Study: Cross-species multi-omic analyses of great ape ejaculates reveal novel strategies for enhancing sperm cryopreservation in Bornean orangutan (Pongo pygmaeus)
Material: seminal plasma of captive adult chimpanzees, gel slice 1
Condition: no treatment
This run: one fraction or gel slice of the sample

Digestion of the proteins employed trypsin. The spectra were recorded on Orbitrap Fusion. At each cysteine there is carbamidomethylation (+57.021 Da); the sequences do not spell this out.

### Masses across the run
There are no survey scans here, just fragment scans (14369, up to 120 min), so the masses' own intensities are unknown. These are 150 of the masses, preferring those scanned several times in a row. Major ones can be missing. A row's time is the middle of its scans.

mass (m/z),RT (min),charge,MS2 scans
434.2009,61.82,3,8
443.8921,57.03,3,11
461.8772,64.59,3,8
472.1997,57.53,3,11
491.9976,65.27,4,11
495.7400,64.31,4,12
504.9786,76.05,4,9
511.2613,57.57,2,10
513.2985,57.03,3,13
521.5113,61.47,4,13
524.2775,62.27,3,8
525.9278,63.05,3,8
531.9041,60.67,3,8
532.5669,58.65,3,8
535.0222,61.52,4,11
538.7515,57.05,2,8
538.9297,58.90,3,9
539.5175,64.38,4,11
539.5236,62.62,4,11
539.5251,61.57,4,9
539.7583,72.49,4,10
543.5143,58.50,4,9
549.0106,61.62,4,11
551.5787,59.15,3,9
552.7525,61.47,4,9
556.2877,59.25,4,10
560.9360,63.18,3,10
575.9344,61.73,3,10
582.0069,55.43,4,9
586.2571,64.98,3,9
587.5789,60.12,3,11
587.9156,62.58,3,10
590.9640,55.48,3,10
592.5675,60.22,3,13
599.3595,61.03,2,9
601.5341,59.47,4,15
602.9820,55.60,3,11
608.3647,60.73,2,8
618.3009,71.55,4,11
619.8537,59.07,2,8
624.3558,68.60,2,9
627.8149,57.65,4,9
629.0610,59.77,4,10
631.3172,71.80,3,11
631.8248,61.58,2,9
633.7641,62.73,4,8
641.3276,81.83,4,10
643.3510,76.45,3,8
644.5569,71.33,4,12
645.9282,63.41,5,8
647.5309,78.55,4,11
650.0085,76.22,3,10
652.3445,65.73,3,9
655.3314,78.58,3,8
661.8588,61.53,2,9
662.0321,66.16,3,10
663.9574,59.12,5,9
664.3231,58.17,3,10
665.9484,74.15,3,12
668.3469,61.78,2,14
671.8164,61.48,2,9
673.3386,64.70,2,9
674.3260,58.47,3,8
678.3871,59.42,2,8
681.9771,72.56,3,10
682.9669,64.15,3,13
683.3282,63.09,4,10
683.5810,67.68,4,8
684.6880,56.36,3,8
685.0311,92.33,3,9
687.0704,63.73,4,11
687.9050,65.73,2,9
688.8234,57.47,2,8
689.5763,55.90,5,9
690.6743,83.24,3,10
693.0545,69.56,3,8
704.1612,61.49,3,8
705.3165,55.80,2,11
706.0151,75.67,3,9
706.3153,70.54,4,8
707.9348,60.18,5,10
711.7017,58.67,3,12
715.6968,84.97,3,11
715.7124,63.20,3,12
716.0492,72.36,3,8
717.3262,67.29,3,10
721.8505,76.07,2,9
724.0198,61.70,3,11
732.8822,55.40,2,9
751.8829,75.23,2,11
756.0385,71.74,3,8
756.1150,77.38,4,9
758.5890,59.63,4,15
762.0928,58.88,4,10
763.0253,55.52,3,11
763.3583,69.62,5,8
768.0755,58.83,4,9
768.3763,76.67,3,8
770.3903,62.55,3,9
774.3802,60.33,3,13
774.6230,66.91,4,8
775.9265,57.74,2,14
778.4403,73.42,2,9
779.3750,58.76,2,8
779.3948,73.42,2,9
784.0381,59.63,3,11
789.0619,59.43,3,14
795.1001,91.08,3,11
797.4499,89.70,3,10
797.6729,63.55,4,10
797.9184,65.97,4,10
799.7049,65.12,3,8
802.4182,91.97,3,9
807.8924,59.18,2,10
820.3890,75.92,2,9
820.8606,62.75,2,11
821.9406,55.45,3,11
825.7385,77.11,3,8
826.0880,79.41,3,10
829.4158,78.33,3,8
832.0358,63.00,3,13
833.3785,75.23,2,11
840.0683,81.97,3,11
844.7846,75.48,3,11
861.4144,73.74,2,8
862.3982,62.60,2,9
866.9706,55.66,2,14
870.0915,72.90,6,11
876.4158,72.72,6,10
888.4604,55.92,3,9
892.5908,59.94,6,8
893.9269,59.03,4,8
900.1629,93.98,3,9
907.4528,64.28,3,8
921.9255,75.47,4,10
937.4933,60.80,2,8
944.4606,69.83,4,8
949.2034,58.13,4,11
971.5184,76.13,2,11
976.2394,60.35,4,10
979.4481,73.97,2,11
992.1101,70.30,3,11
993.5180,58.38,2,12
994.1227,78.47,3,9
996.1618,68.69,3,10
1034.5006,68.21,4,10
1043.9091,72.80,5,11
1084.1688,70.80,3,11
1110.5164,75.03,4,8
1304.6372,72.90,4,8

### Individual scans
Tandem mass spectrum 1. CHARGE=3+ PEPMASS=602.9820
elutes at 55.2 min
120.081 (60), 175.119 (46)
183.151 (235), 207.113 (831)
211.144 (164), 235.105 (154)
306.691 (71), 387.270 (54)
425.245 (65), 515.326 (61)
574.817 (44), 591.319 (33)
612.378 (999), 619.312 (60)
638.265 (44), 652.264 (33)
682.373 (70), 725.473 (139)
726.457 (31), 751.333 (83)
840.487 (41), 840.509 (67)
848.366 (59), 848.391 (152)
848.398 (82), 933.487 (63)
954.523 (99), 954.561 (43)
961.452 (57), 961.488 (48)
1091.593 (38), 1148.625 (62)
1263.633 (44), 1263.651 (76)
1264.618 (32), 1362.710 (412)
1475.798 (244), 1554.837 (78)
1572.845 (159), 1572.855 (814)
Suggested sequence: SFPLVDGHNDLPQVLR, probability 99%
Marked peaks: imm F at 120.08 | y1+ at 175.12 | a2+ at 207.11 | internal-PL at 211.14 | b2+ at 235.11 | y5++ at 306.69 | y3+ at 387.27 | y4+ at 515.33 | y10++ at 574.82 | y5+ at 612.38 | y6+ at 725.47 | y7+ at 840.49 | y8+ at 954.52 | y9+ at 1091.59 | y10+ at 1148.63 | y11+ at 1263.65 | y12+ at 1362.71 | y13+ at 1475.80 | y14-H2O+ at 1554.84 | y14+ at 1572.85

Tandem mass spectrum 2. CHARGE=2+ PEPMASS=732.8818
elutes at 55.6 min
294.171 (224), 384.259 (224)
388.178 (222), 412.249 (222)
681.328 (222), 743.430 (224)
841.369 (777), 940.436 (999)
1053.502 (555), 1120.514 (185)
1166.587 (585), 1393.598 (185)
Suggested sequence: IGQLLVCNCIFK, probability 90%
Marked peaks: y2+ at 294.17 | b4+ at 412.25 | y5+ at 681.33 | y6+ at 841.37 | y7+ at 940.44 | y8+ at 1053.50 | y9+ at 1166.59

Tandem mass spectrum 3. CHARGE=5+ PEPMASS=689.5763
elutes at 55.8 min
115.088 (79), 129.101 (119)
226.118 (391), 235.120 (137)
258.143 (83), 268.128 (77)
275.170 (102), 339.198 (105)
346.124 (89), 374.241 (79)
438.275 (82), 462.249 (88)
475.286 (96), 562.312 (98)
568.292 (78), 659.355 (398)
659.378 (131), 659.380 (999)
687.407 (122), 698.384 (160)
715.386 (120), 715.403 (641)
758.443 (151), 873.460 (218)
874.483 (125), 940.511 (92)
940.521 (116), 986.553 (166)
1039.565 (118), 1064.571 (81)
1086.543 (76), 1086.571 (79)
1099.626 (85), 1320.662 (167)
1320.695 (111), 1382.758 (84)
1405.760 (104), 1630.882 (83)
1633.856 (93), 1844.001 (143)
Suggested sequence: KKTDELPQLVTLPHPNLHGPEILDVPSTVQK, probability 99%
Marked peaks: b2++ at 129.10 | internal-PQ at 226.12 | internal-PH at 235.12 | y2-NH3+ at 258.14 | y2+ at 275.17 | internal-TDE at 346.12 | y3+ at 374.24 | internal-PQLV at 438.28 | b8-NH3++ at 462.25 | y4+ at 475.29 | y5+ at 562.31 | y6+ at 659.38 | a6+ at 687.41 | b6-NH3+ at 698.38 | b6+ at 715.40 | y7+ at 758.44 | y8+ at 873.46 | b8+ at 940.51 | y9+ at 986.55 | y19++ at 1039.57 | y10+ at 1099.63 | y13+ at 1382.76 | y17+ at 1844.00

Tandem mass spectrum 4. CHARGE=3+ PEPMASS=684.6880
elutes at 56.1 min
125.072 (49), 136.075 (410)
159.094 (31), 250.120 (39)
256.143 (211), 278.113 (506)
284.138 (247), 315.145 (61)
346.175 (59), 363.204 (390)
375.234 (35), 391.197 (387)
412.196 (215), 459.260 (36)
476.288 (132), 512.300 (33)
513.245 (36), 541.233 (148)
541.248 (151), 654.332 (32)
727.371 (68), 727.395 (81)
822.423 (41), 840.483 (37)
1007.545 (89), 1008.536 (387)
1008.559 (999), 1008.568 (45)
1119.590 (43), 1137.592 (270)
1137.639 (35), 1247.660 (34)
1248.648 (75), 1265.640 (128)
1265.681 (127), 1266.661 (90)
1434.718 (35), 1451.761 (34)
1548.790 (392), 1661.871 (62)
Suggested sequence: GGYILPWQEPALNTHLSR, probability 99%
Marked peaks: imm Y at 136.08 | imm W at 159.09 | a3+ at 250.12 | internal-PW-CO at 256.14 | b3+ at 278.11 | internal-PW at 284.14 | internal-WQ at 315.15 | a4+ at 363.20 | y3+ at 375.23 | b4+ at 391.20 | internal-PWQ at 412.20 | y4+ at 512.30 | y6+ at 727.40 | y14-H2O++ at 822.42 | y7+ at 840.48 | y9+ at 1008.56 | y10-H2O+ at 1119.59 | y10+ at 1137.59 | y11-H2O+ at 1247.66 | y11-NH3+ at 1248.65 | y11+ at 1265.64 | y12-NH3+ at 1434.72 | y12+ at 1451.76 | y13+ at 1548.79 | y14+ at 1661.87

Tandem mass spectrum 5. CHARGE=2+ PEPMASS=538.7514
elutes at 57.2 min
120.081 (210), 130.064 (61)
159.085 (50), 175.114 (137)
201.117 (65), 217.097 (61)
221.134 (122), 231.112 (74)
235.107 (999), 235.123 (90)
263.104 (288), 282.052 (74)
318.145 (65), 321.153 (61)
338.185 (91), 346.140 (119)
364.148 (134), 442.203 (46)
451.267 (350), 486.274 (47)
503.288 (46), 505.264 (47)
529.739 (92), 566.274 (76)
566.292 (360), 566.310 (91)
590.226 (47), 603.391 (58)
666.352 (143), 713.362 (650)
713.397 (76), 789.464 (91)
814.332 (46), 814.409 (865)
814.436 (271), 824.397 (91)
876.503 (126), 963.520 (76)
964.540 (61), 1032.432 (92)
Suggested sequence: DFTFDLYR, probability 99%
Marked peaks: imm F at 120.08 | a2+ at 235.11 | b2+ at 263.10 | y2-NH3+ at 321.15 | y2+ at 338.19 | b3-H2O+ at 346.14 | b3+ at 364.15 | y3+ at 451.27 | y4+ at 566.29 | y5+ at 713.36 | y6+ at 814.41

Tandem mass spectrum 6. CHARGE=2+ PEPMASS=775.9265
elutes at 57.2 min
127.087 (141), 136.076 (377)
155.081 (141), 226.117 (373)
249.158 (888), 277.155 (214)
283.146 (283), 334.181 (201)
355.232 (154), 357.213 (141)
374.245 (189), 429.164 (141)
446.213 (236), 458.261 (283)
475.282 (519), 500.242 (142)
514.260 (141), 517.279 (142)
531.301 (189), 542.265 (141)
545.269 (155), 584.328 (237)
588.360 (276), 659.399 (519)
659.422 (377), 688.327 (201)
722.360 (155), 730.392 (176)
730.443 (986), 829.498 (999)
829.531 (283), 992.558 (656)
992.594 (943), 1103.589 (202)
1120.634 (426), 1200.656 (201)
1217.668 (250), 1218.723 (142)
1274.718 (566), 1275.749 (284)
Suggested sequence: YLGPQYVAAITNLK, probability 99%
Marked peaks: internal-GP-CO at 127.09 | imm Y at 136.08 | internal-GP at 155.08 | internal-PQ at 226.12 | a2+ at 249.16 | b2+ at 277.16 | b3+ at 334.18 | internal-VAAI at 355.23 | y3-NH3+ at 357.21 | y3+ at 374.25 | y4-NH3+ at 458.26 | y4+ at 475.28 | b5-NH3+ at 542.27 | y5+ at 588.36 | y6+ at 659.40 | b6+ at 722.36 | y7+ at 730.44 | y8+ at 829.50 | y9+ at 992.59 | y10-NH3+ at 1103.59 | y10+ at 1120.63 | y11-NH3+ at 1200.66 | y11+ at 1217.67 | y12+ at 1274.72

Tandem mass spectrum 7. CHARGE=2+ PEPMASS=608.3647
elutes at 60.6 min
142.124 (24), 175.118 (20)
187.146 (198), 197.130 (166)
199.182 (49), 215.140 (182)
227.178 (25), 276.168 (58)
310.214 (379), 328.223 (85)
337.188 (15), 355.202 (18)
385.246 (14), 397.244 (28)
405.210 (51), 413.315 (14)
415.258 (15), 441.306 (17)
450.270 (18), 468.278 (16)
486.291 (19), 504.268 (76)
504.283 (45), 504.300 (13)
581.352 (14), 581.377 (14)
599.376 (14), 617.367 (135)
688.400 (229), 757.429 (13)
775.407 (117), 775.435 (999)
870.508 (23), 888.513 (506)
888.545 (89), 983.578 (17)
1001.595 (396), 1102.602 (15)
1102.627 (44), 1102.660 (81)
Suggested sequence: ITLLSALVETR, probability 99%
Marked peaks: y1+ at 175.12 | a2+ at 187.15 | b2-H2O+ at 197.13 | b2+ at 215.14 | y2+ at 276.17 | b3-H2O+ at 310.21 | b3+ at 328.22 | internal-LLSA at 385.25 | y3+ at 405.21 | a4+ at 413.32 | internal-TLLS at 415.26 | b4+ at 441.31 | y4+ at 504.28 | b6-H2O+ at 581.38 | b6+ at 599.38 | y5+ at 617.37 | y6+ at 688.40 | y7-H2O+ at 757.43 | y7+ at 775.44 | y8-H2O+ at 870.51 | y8+ at 888.51 | y9-H2O+ at 983.58 | y9+ at 1001.60 | y10+ at 1102.66

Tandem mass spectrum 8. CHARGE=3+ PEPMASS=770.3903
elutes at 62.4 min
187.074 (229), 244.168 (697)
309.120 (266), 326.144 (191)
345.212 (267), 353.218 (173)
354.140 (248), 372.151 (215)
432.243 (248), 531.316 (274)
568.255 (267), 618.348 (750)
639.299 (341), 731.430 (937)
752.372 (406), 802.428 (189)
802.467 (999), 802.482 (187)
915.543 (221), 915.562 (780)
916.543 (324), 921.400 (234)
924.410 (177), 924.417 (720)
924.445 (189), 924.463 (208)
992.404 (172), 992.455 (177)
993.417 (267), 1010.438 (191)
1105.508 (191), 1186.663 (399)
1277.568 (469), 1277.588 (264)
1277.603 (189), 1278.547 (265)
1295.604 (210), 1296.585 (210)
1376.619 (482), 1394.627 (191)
Suggested sequence: EGANPGFHEAIGDVLALSVSTPK, probability 99%
Marked peaks: b2+ at 187.07 | y2+ at 244.17 | y3+ at 345.21 | b4-H2O+ at 354.14 | b4+ at 372.15 | y4+ at 432.24 | y5+ at 531.32 | internal-PGFHE at 568.26 | y6+ at 618.35 | y7+ at 731.43 | y8+ at 802.47 | y9+ at 915.54 | b9-H2O+ at 921.40 | b10-H2O+ at 992.40 | b10-NH3+ at 993.42 | b10+ at 1010.44 | b11-H2O+ at 1105.51 | y12+ at 1186.66 | b13-H2O+ at 1277.57 | b13-NH3+ at 1278.55 | b14-H2O+ at 1376.62 | b14+ at 1394.63

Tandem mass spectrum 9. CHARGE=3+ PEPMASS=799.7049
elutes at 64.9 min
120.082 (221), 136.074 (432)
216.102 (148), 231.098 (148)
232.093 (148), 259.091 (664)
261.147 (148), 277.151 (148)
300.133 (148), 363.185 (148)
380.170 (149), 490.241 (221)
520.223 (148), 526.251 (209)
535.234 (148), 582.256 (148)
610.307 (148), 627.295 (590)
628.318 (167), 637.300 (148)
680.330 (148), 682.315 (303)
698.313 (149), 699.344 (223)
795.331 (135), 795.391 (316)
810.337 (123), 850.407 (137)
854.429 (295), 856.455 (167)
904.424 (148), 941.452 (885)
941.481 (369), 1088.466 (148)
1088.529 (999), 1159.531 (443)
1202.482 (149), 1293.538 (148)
Suggested sequence: EEIYFLNTNNAFSGVATYTDK, probability 99%
Marked peaks: imm F at 120.08 | imm Y at 136.07 | a2+ at 231.10 | b2+ at 259.09 | internal-IY at 277.15 | y3+ at 363.19 | y4+ at 526.25 | b4+ at 535.23 | y5+ at 627.30 | y12++ at 637.30 | y6-H2O+ at 680.33 | b5+ at 682.32 | b6+ at 795.39 | y8+ at 854.43 | y9+ at 941.45 | y10+ at 1088.53

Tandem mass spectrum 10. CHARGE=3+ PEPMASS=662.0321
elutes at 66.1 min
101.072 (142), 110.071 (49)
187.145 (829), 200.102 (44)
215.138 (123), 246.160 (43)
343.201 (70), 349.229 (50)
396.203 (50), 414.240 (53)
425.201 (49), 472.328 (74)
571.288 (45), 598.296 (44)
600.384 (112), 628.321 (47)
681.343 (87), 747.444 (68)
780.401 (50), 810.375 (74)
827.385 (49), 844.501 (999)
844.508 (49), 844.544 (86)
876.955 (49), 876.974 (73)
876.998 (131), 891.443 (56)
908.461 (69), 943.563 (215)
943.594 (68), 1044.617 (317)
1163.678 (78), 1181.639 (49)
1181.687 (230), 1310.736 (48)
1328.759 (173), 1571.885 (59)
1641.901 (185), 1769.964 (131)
Suggested sequence: TLQALEFHTVPFQLLAR, probability 99%
Marked peaks: imm Q at 101.07 | imm H at 110.07 | a2+ at 187.15 | internal-QA at 200.10 | b2+ at 215.14 | y2+ at 246.16 | b3+ at 343.20 | b4+ at 414.24 | y4+ at 472.33 | y5+ at 600.38 | y6+ at 747.44 | y7+ at 844.50 | y15-NH3++ at 876.97 | y8+ at 943.56 | y9+ at 1044.62 | y10-H2O+ at 1163.68 | y10+ at 1181.69 | y11-H2O+ at 1310.74 | y11+ at 1328.76 | y14+ at 1641.90 | y15+ at 1769.96

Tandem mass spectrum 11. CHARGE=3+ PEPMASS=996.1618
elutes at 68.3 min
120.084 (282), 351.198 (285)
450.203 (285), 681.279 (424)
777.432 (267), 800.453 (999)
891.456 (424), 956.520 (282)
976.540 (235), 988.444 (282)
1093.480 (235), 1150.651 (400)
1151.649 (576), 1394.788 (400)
Suggested sequence: ACPSHQPDISSGLELPFPPGVPTLDNIK, probability 60%
Marked peaks: imm F at 120.08 | b6+ at 681.28 | y7+ at 800.45 | b9-H2O+ at 988.44 | b10+ at 1093.48 | y11+ at 1150.65 | y13+ at 1394.79

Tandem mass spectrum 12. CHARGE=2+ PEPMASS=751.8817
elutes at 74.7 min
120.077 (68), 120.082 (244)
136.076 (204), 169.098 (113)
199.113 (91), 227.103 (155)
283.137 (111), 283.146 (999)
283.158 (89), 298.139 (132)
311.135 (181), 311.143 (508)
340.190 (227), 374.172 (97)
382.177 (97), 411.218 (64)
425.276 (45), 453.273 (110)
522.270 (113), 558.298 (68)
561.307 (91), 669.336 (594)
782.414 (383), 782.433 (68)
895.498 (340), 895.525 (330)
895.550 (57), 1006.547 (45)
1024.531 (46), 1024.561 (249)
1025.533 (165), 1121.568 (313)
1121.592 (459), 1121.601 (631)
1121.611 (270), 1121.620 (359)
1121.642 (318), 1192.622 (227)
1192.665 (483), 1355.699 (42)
Suggested sequence: FYAPELLFFAER, probability 99%
Marked peaks: imm F at 120.08 | imm Y at 136.08 | internal-AP at 169.10 | internal-PE at 227.10 | a2+ at 283.15 | internal-APE at 298.14 | b2+ at 311.14 | internal-PEL at 340.19 | b3+ at 382.18 | internal-PELL at 453.27 | y4+ at 522.27 | y9++ at 561.31 | y5+ at 669.34 | y6+ at 782.41 | y7+ at 895.50 | y8-H2O+ at 1006.55 | y8+ at 1024.56 | y9+ at 1121.60 | y10+ at 1192.62 | y11+ at 1355.70

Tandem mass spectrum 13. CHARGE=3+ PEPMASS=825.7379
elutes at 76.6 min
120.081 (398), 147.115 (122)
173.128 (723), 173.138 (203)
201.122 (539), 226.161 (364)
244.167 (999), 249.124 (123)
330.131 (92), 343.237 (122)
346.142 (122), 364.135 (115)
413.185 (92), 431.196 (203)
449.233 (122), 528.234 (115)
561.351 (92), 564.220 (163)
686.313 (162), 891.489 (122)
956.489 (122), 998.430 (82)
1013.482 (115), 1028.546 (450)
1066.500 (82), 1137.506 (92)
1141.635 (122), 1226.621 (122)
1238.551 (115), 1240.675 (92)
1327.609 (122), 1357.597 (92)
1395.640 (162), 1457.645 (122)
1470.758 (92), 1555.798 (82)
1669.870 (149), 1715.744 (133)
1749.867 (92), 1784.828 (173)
Suggested sequence: SLFTDLEAENDVLHCVAFAVPK, probability 99%
Marked peaks: imm F at 120.08 | y1+ at 147.12 | a2+ at 173.13 | b2+ at 201.12 | y2+ at 244.17 | internal-FT at 249.12 | internal-EAE at 330.13 | y3+ at 343.24 | b4+ at 449.23 | y5+ at 561.35 | y8+ at 891.49 | y17++ at 956.49 | y9+ at 1028.55 | y10+ at 1141.64 | y11+ at 1240.68 | y15+ at 1669.87

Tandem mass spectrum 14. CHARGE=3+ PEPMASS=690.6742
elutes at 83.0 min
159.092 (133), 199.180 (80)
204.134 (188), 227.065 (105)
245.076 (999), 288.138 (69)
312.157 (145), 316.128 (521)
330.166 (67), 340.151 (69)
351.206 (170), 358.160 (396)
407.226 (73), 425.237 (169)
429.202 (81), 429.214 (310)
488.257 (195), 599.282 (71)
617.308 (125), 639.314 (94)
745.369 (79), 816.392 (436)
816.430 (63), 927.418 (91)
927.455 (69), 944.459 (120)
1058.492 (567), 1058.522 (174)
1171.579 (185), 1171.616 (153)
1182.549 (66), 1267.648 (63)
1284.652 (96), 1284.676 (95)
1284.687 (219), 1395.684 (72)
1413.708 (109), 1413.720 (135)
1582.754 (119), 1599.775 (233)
Suggested sequence: EDLIWELLNQAQEHFGK, probability 99%
Marked peaks: imm W at 159.09 | y2+ at 204.13 | b2-H2O+ at 227.07 | b2+ at 245.08 | internal-WE at 316.13 | a3+ at 330.17 | b3-H2O+ at 340.15 | y3+ at 351.21 | b3+ at 358.16 | internal-IWE at 429.21 | y4+ at 488.26 | y5+ at 617.31 | b5-H2O+ at 639.31 | y6+ at 745.37 | y7+ at 816.39 | y8-NH3+ at 927.42 | y8+ at 944.46 | y9+ at 1058.49 | y10+ at 1171.58 | y11-NH3+ at 1267.65 | y11+ at 1284.68 | y12-H2O+ at 1395.68 | y12+ at 1413.71 | b13+ at 1582.75 | y13+ at 1599.78

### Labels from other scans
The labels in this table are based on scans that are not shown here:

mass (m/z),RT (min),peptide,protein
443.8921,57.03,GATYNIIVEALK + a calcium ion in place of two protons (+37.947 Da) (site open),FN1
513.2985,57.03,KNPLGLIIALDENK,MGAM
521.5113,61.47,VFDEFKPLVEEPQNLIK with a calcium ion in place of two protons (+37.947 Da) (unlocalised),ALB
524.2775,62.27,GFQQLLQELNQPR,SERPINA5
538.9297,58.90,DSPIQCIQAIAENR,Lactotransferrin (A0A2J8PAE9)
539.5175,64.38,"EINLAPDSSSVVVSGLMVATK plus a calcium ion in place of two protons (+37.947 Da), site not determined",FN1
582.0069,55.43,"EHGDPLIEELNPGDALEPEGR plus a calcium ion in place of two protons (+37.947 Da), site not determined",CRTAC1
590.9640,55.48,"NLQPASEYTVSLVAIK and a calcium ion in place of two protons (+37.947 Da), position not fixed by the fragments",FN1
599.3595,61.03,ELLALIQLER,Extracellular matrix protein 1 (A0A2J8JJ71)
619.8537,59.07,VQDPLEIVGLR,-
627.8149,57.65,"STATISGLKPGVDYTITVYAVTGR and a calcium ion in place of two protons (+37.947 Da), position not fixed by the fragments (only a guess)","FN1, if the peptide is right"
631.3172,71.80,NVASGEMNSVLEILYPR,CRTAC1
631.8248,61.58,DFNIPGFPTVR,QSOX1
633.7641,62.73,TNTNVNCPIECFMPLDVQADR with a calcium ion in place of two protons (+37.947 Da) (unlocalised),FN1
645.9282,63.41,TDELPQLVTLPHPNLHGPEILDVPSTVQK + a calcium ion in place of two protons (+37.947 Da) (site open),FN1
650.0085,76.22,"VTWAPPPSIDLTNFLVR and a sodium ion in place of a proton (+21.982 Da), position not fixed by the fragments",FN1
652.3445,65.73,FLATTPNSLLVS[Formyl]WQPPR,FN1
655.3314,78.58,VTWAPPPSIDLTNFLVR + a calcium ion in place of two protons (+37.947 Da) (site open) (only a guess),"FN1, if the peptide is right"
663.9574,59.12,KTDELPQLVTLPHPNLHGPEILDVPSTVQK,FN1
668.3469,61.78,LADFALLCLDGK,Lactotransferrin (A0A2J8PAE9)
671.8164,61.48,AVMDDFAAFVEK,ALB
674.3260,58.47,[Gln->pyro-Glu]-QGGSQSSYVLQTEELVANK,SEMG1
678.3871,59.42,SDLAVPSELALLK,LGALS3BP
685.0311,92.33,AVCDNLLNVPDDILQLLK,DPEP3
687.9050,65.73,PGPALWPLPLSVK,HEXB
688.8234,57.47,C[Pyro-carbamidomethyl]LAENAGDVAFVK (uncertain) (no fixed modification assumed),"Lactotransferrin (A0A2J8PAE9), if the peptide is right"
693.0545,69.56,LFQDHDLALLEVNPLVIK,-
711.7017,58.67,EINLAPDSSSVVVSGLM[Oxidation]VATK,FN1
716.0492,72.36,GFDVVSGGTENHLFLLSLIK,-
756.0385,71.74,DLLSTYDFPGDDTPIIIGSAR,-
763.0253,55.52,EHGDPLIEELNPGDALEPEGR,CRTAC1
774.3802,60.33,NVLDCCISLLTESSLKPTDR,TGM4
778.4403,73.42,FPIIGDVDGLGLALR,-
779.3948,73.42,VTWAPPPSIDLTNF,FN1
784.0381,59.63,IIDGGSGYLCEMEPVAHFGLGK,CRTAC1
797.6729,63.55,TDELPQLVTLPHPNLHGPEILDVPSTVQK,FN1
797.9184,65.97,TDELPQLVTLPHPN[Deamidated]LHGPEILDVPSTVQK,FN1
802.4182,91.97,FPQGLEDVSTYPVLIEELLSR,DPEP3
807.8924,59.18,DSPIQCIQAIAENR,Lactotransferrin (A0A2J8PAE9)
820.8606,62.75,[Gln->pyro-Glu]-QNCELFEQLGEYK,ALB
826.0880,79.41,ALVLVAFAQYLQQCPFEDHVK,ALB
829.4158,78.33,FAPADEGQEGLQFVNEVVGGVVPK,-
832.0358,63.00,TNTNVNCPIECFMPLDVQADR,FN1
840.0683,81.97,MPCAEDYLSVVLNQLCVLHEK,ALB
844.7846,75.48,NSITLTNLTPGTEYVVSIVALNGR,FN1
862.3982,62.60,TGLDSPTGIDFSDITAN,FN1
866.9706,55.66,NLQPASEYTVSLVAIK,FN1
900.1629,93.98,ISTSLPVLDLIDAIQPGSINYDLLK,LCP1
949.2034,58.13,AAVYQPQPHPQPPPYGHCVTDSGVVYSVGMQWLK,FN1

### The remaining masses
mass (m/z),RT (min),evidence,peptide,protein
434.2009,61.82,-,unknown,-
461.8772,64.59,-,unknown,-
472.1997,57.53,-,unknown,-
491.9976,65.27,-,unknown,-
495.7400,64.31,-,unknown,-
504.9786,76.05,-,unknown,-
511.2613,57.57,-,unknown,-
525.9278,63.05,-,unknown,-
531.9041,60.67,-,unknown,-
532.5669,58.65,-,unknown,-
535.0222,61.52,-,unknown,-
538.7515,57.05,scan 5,DFTFDLYR,SERPINA5
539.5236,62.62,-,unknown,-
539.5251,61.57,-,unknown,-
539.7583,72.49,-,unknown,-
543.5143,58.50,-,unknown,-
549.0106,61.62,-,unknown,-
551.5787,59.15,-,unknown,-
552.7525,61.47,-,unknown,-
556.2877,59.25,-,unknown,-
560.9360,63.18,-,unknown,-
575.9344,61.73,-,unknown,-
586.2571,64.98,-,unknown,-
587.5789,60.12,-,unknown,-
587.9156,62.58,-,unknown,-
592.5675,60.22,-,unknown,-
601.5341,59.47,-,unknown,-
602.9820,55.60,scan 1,SFPLVDGHNDLPQVLR,DPEP3
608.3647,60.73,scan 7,ITLLSALVETR,SERPINA3
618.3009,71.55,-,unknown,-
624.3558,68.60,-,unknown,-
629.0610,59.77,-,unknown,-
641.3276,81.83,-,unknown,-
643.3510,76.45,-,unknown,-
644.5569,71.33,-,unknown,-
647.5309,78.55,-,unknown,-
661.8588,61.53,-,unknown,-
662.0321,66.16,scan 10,TLQALEFHTVPFQLLAR,LGALS3BP
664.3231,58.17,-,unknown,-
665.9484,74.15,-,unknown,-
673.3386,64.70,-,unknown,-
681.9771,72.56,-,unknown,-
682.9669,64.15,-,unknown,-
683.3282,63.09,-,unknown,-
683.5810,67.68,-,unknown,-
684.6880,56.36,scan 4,GGYILPWQEPALNTHLSR,MGAM
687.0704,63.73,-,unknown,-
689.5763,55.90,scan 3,KKTDELPQLVTLPHPNLHGPEILDVPSTVQK,FN1
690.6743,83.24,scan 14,EDLIWELLNQAQEHFGK,TF
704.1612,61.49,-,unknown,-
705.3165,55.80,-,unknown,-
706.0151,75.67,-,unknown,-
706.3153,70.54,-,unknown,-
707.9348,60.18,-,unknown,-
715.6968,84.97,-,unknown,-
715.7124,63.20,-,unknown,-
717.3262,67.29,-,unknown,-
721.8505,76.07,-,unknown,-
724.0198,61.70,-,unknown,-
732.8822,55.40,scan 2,IGQLLVCNCIFK,TGM4
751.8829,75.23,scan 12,FYAPELLFFAER,ALB
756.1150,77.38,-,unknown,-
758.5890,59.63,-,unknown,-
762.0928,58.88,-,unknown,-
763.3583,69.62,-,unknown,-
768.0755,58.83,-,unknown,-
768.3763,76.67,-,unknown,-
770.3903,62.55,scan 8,EGANPGFHEAIGDVLALSVSTPK,ACE
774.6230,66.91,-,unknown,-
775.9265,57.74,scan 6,YLGPQYVAAITNLK,Lactotransferrin (A0A2J8PAE9)
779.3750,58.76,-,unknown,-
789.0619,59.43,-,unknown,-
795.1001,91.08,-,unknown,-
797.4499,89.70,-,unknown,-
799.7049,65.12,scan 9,EEIYFLNTNNAFSGVATYTDK,CRTAC1
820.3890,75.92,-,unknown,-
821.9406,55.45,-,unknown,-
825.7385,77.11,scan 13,SLFTDLEAENDVLHCVAFAVPK,A2M
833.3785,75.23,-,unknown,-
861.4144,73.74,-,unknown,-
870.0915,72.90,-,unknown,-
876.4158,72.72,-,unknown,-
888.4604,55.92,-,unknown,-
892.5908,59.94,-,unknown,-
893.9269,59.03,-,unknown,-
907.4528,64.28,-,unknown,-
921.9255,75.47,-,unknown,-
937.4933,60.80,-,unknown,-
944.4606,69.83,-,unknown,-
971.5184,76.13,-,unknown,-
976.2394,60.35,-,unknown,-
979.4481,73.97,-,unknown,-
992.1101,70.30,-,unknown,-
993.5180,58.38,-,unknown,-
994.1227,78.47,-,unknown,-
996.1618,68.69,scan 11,ACPSHQPDISSGLELPFPPGVPTLDNIK (uncertain),"Extracellular matrix protein 1 (A0A2J8JJ71), if the peptide is right"
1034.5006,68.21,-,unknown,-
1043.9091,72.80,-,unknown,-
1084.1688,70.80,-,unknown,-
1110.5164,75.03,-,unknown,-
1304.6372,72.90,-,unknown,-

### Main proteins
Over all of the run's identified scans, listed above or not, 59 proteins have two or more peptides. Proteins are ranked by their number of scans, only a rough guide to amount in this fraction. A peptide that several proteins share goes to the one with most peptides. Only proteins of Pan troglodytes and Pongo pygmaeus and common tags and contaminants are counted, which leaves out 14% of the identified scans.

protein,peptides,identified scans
"Fibronectin (FN1, A0A6D2WFV4)",60,1160
"Semenogelin I isoform a preproprotein (SEMG1, A4K2P2)",7,426
"Albumin (ALB, H2RBT1)",23,357
"Lactotransferrin (CK820_G0005229, A0A2J8PAE9)",11,114
"Sulfhydryl oxidase (QSOX1, H2Q0P8)",15,82
"Cartilage acidic protein 1 (CRTAC1, H2Q2D9)",8,69
"Dipeptidase 3 (DPEP3, G2HFK4)",9,49
"MGAM isoform 4 (MGAM, A0A6D2X6L1)",8,48
"Protein-glutamine gamma-glutamyltransferase 4 (TGM4, Q3I1X6)",8,42
"Galectin-3-binding protein (LGALS3BP, H2QE00)",5,34
"SERPINA5 isoform 1 (SERPINA5, A0A6D2Y2U2)",5,34
"Serotransferrin (TF, A5A6I6)",5,27
"Extracellular matrix protein 1 (CK820_G0046953, A0A2J8JJ71)",3,25
"Prosaposin (CK820_G0007920, A0A2J8NUP2)",5,23
"Angiotensin-converting enzyme (ACE, Q9GLN7)",6,22
"Aminopeptidase (ANPEP, H2QA26)",6,21
"Keratin, type II cytoskeletal 1 (KRT1, A5A6M6)",3,20
"Carboxylic ester hydrolase (CES5A, H2QB44)",5,19
"acid phosphatase (CK820_G0029993, A0A2J8QIQ7)",3,17
"Neprilysin (MME, K7CJF2)",6,15
"Serpin family A member 3 (SERPINA3, H2Q8V6)",4,15
"Alpha-N-acetylglucosaminidase (NAGLU, H2QD21)",3,13
"Beta-hexosaminidase (HEXB, A0A2I3TDT0)",3,13
"Phospholipase A1 member A (PLA1A, A0A6D2WEQ9)",3,13
"hexokinase (HK1, H2Q206)",5,12
"Alpha-2-macroglobulin (A2M, H2RC06)",4,10
"Trypsin (P00761, Sus scrofa), a common contaminant",3,9
"Lysosomal alpha-glucosidase (GAA, A0A8I3B3T3)",3,9
"Alpha-amylase (CK820_G0020826, A0A6D2WJN9)",3,9
"Ceruloplasmin (CP, H2QNJ9)",2,8
"A1BG isoform 2 (CK820_G0046396, A0A2J8JM56)",2,8
"Plasma protease C1 inhibitor (SERPING1, K7BH37)",2,8
"Tripeptidyl-peptidase 1 (TPP1, Q5IS74)",3,7
"Matrilin-2 (MATN2, A0A6D2X1I0)",3,7
"AKAP4 isoform 1 (CK820_G0047716, A0A2J8JH75)",3,7
"Beta-galactosidase (GLB1, A0A2I3T356)",3,7
"Keratin, type I cytoskeletal 10 (KRT10, H2QCX3)",2,7
"CAND1 isoform 3 (CK820_G0042587, A0A2J8K074)",4,6
"Beta-hexosaminidase (HEXA, H2Q9R2)",4,6
"Matrix-remodelling associated 5 (MXRA5, K7CYZ7)",3,6
"Thrombospondin-1 (THBS1, A0A2I3RP89)",2,6
"Neutral alpha-glucosidase AB (GANAB, A0A6D2X5X2)",2,6
"Transforming growth factor beta receptor type 3 (TGFBR3, A0A2I3RNZ4)",2,6
"Beta-glucuronidase (GUSB, A0A2I3RBG6)",2,6
"Ezrin (EZR, A0A2I3TXF9)",2,6
"LCP1 isoform 1 (LCP1, A0A6D2WV74)",2,6
"von Willebrand factor A domain-containing protein 1 (VWA1, K7DPX8)",2,6
"SERPINA4 isoform 1 (SERPINA4, A0A6D2WFN3)",2,6
"72 kDa type IV collagenase (MMP2, A0A2I3TEQ9)",2,5
"Keratin 2 (KRT2, H2RBA1)",2,5
"Clusterin (CLU, A0A6D2WXD2)",2,5
"Heat shock protein HSP 90-alpha (HSP90AA1, A5A6K9)",2,4
"PROM2 isoform 1 (PROM2, A0A6D2WRR6)",2,4
"ADAM metallopeptidase domain 7 (ADAM7, A0A2I3TRM0)",2,4
"Hemopexin (HPX, A0A6D2WN47)",2,4
"Nucleobindin 2 (NUCB2, H2Q384)",2,4
"Complement C3 (C3, A0A8I3B0G0)",2,3
"Procollagen-lysine,2-oxoglutarate 5-dioxygenase 1 (PLOD1, A0A2I3TKB6)",2,3
"Beta-galactosidase (lacZ, P00722, Escherichia coli)",2,2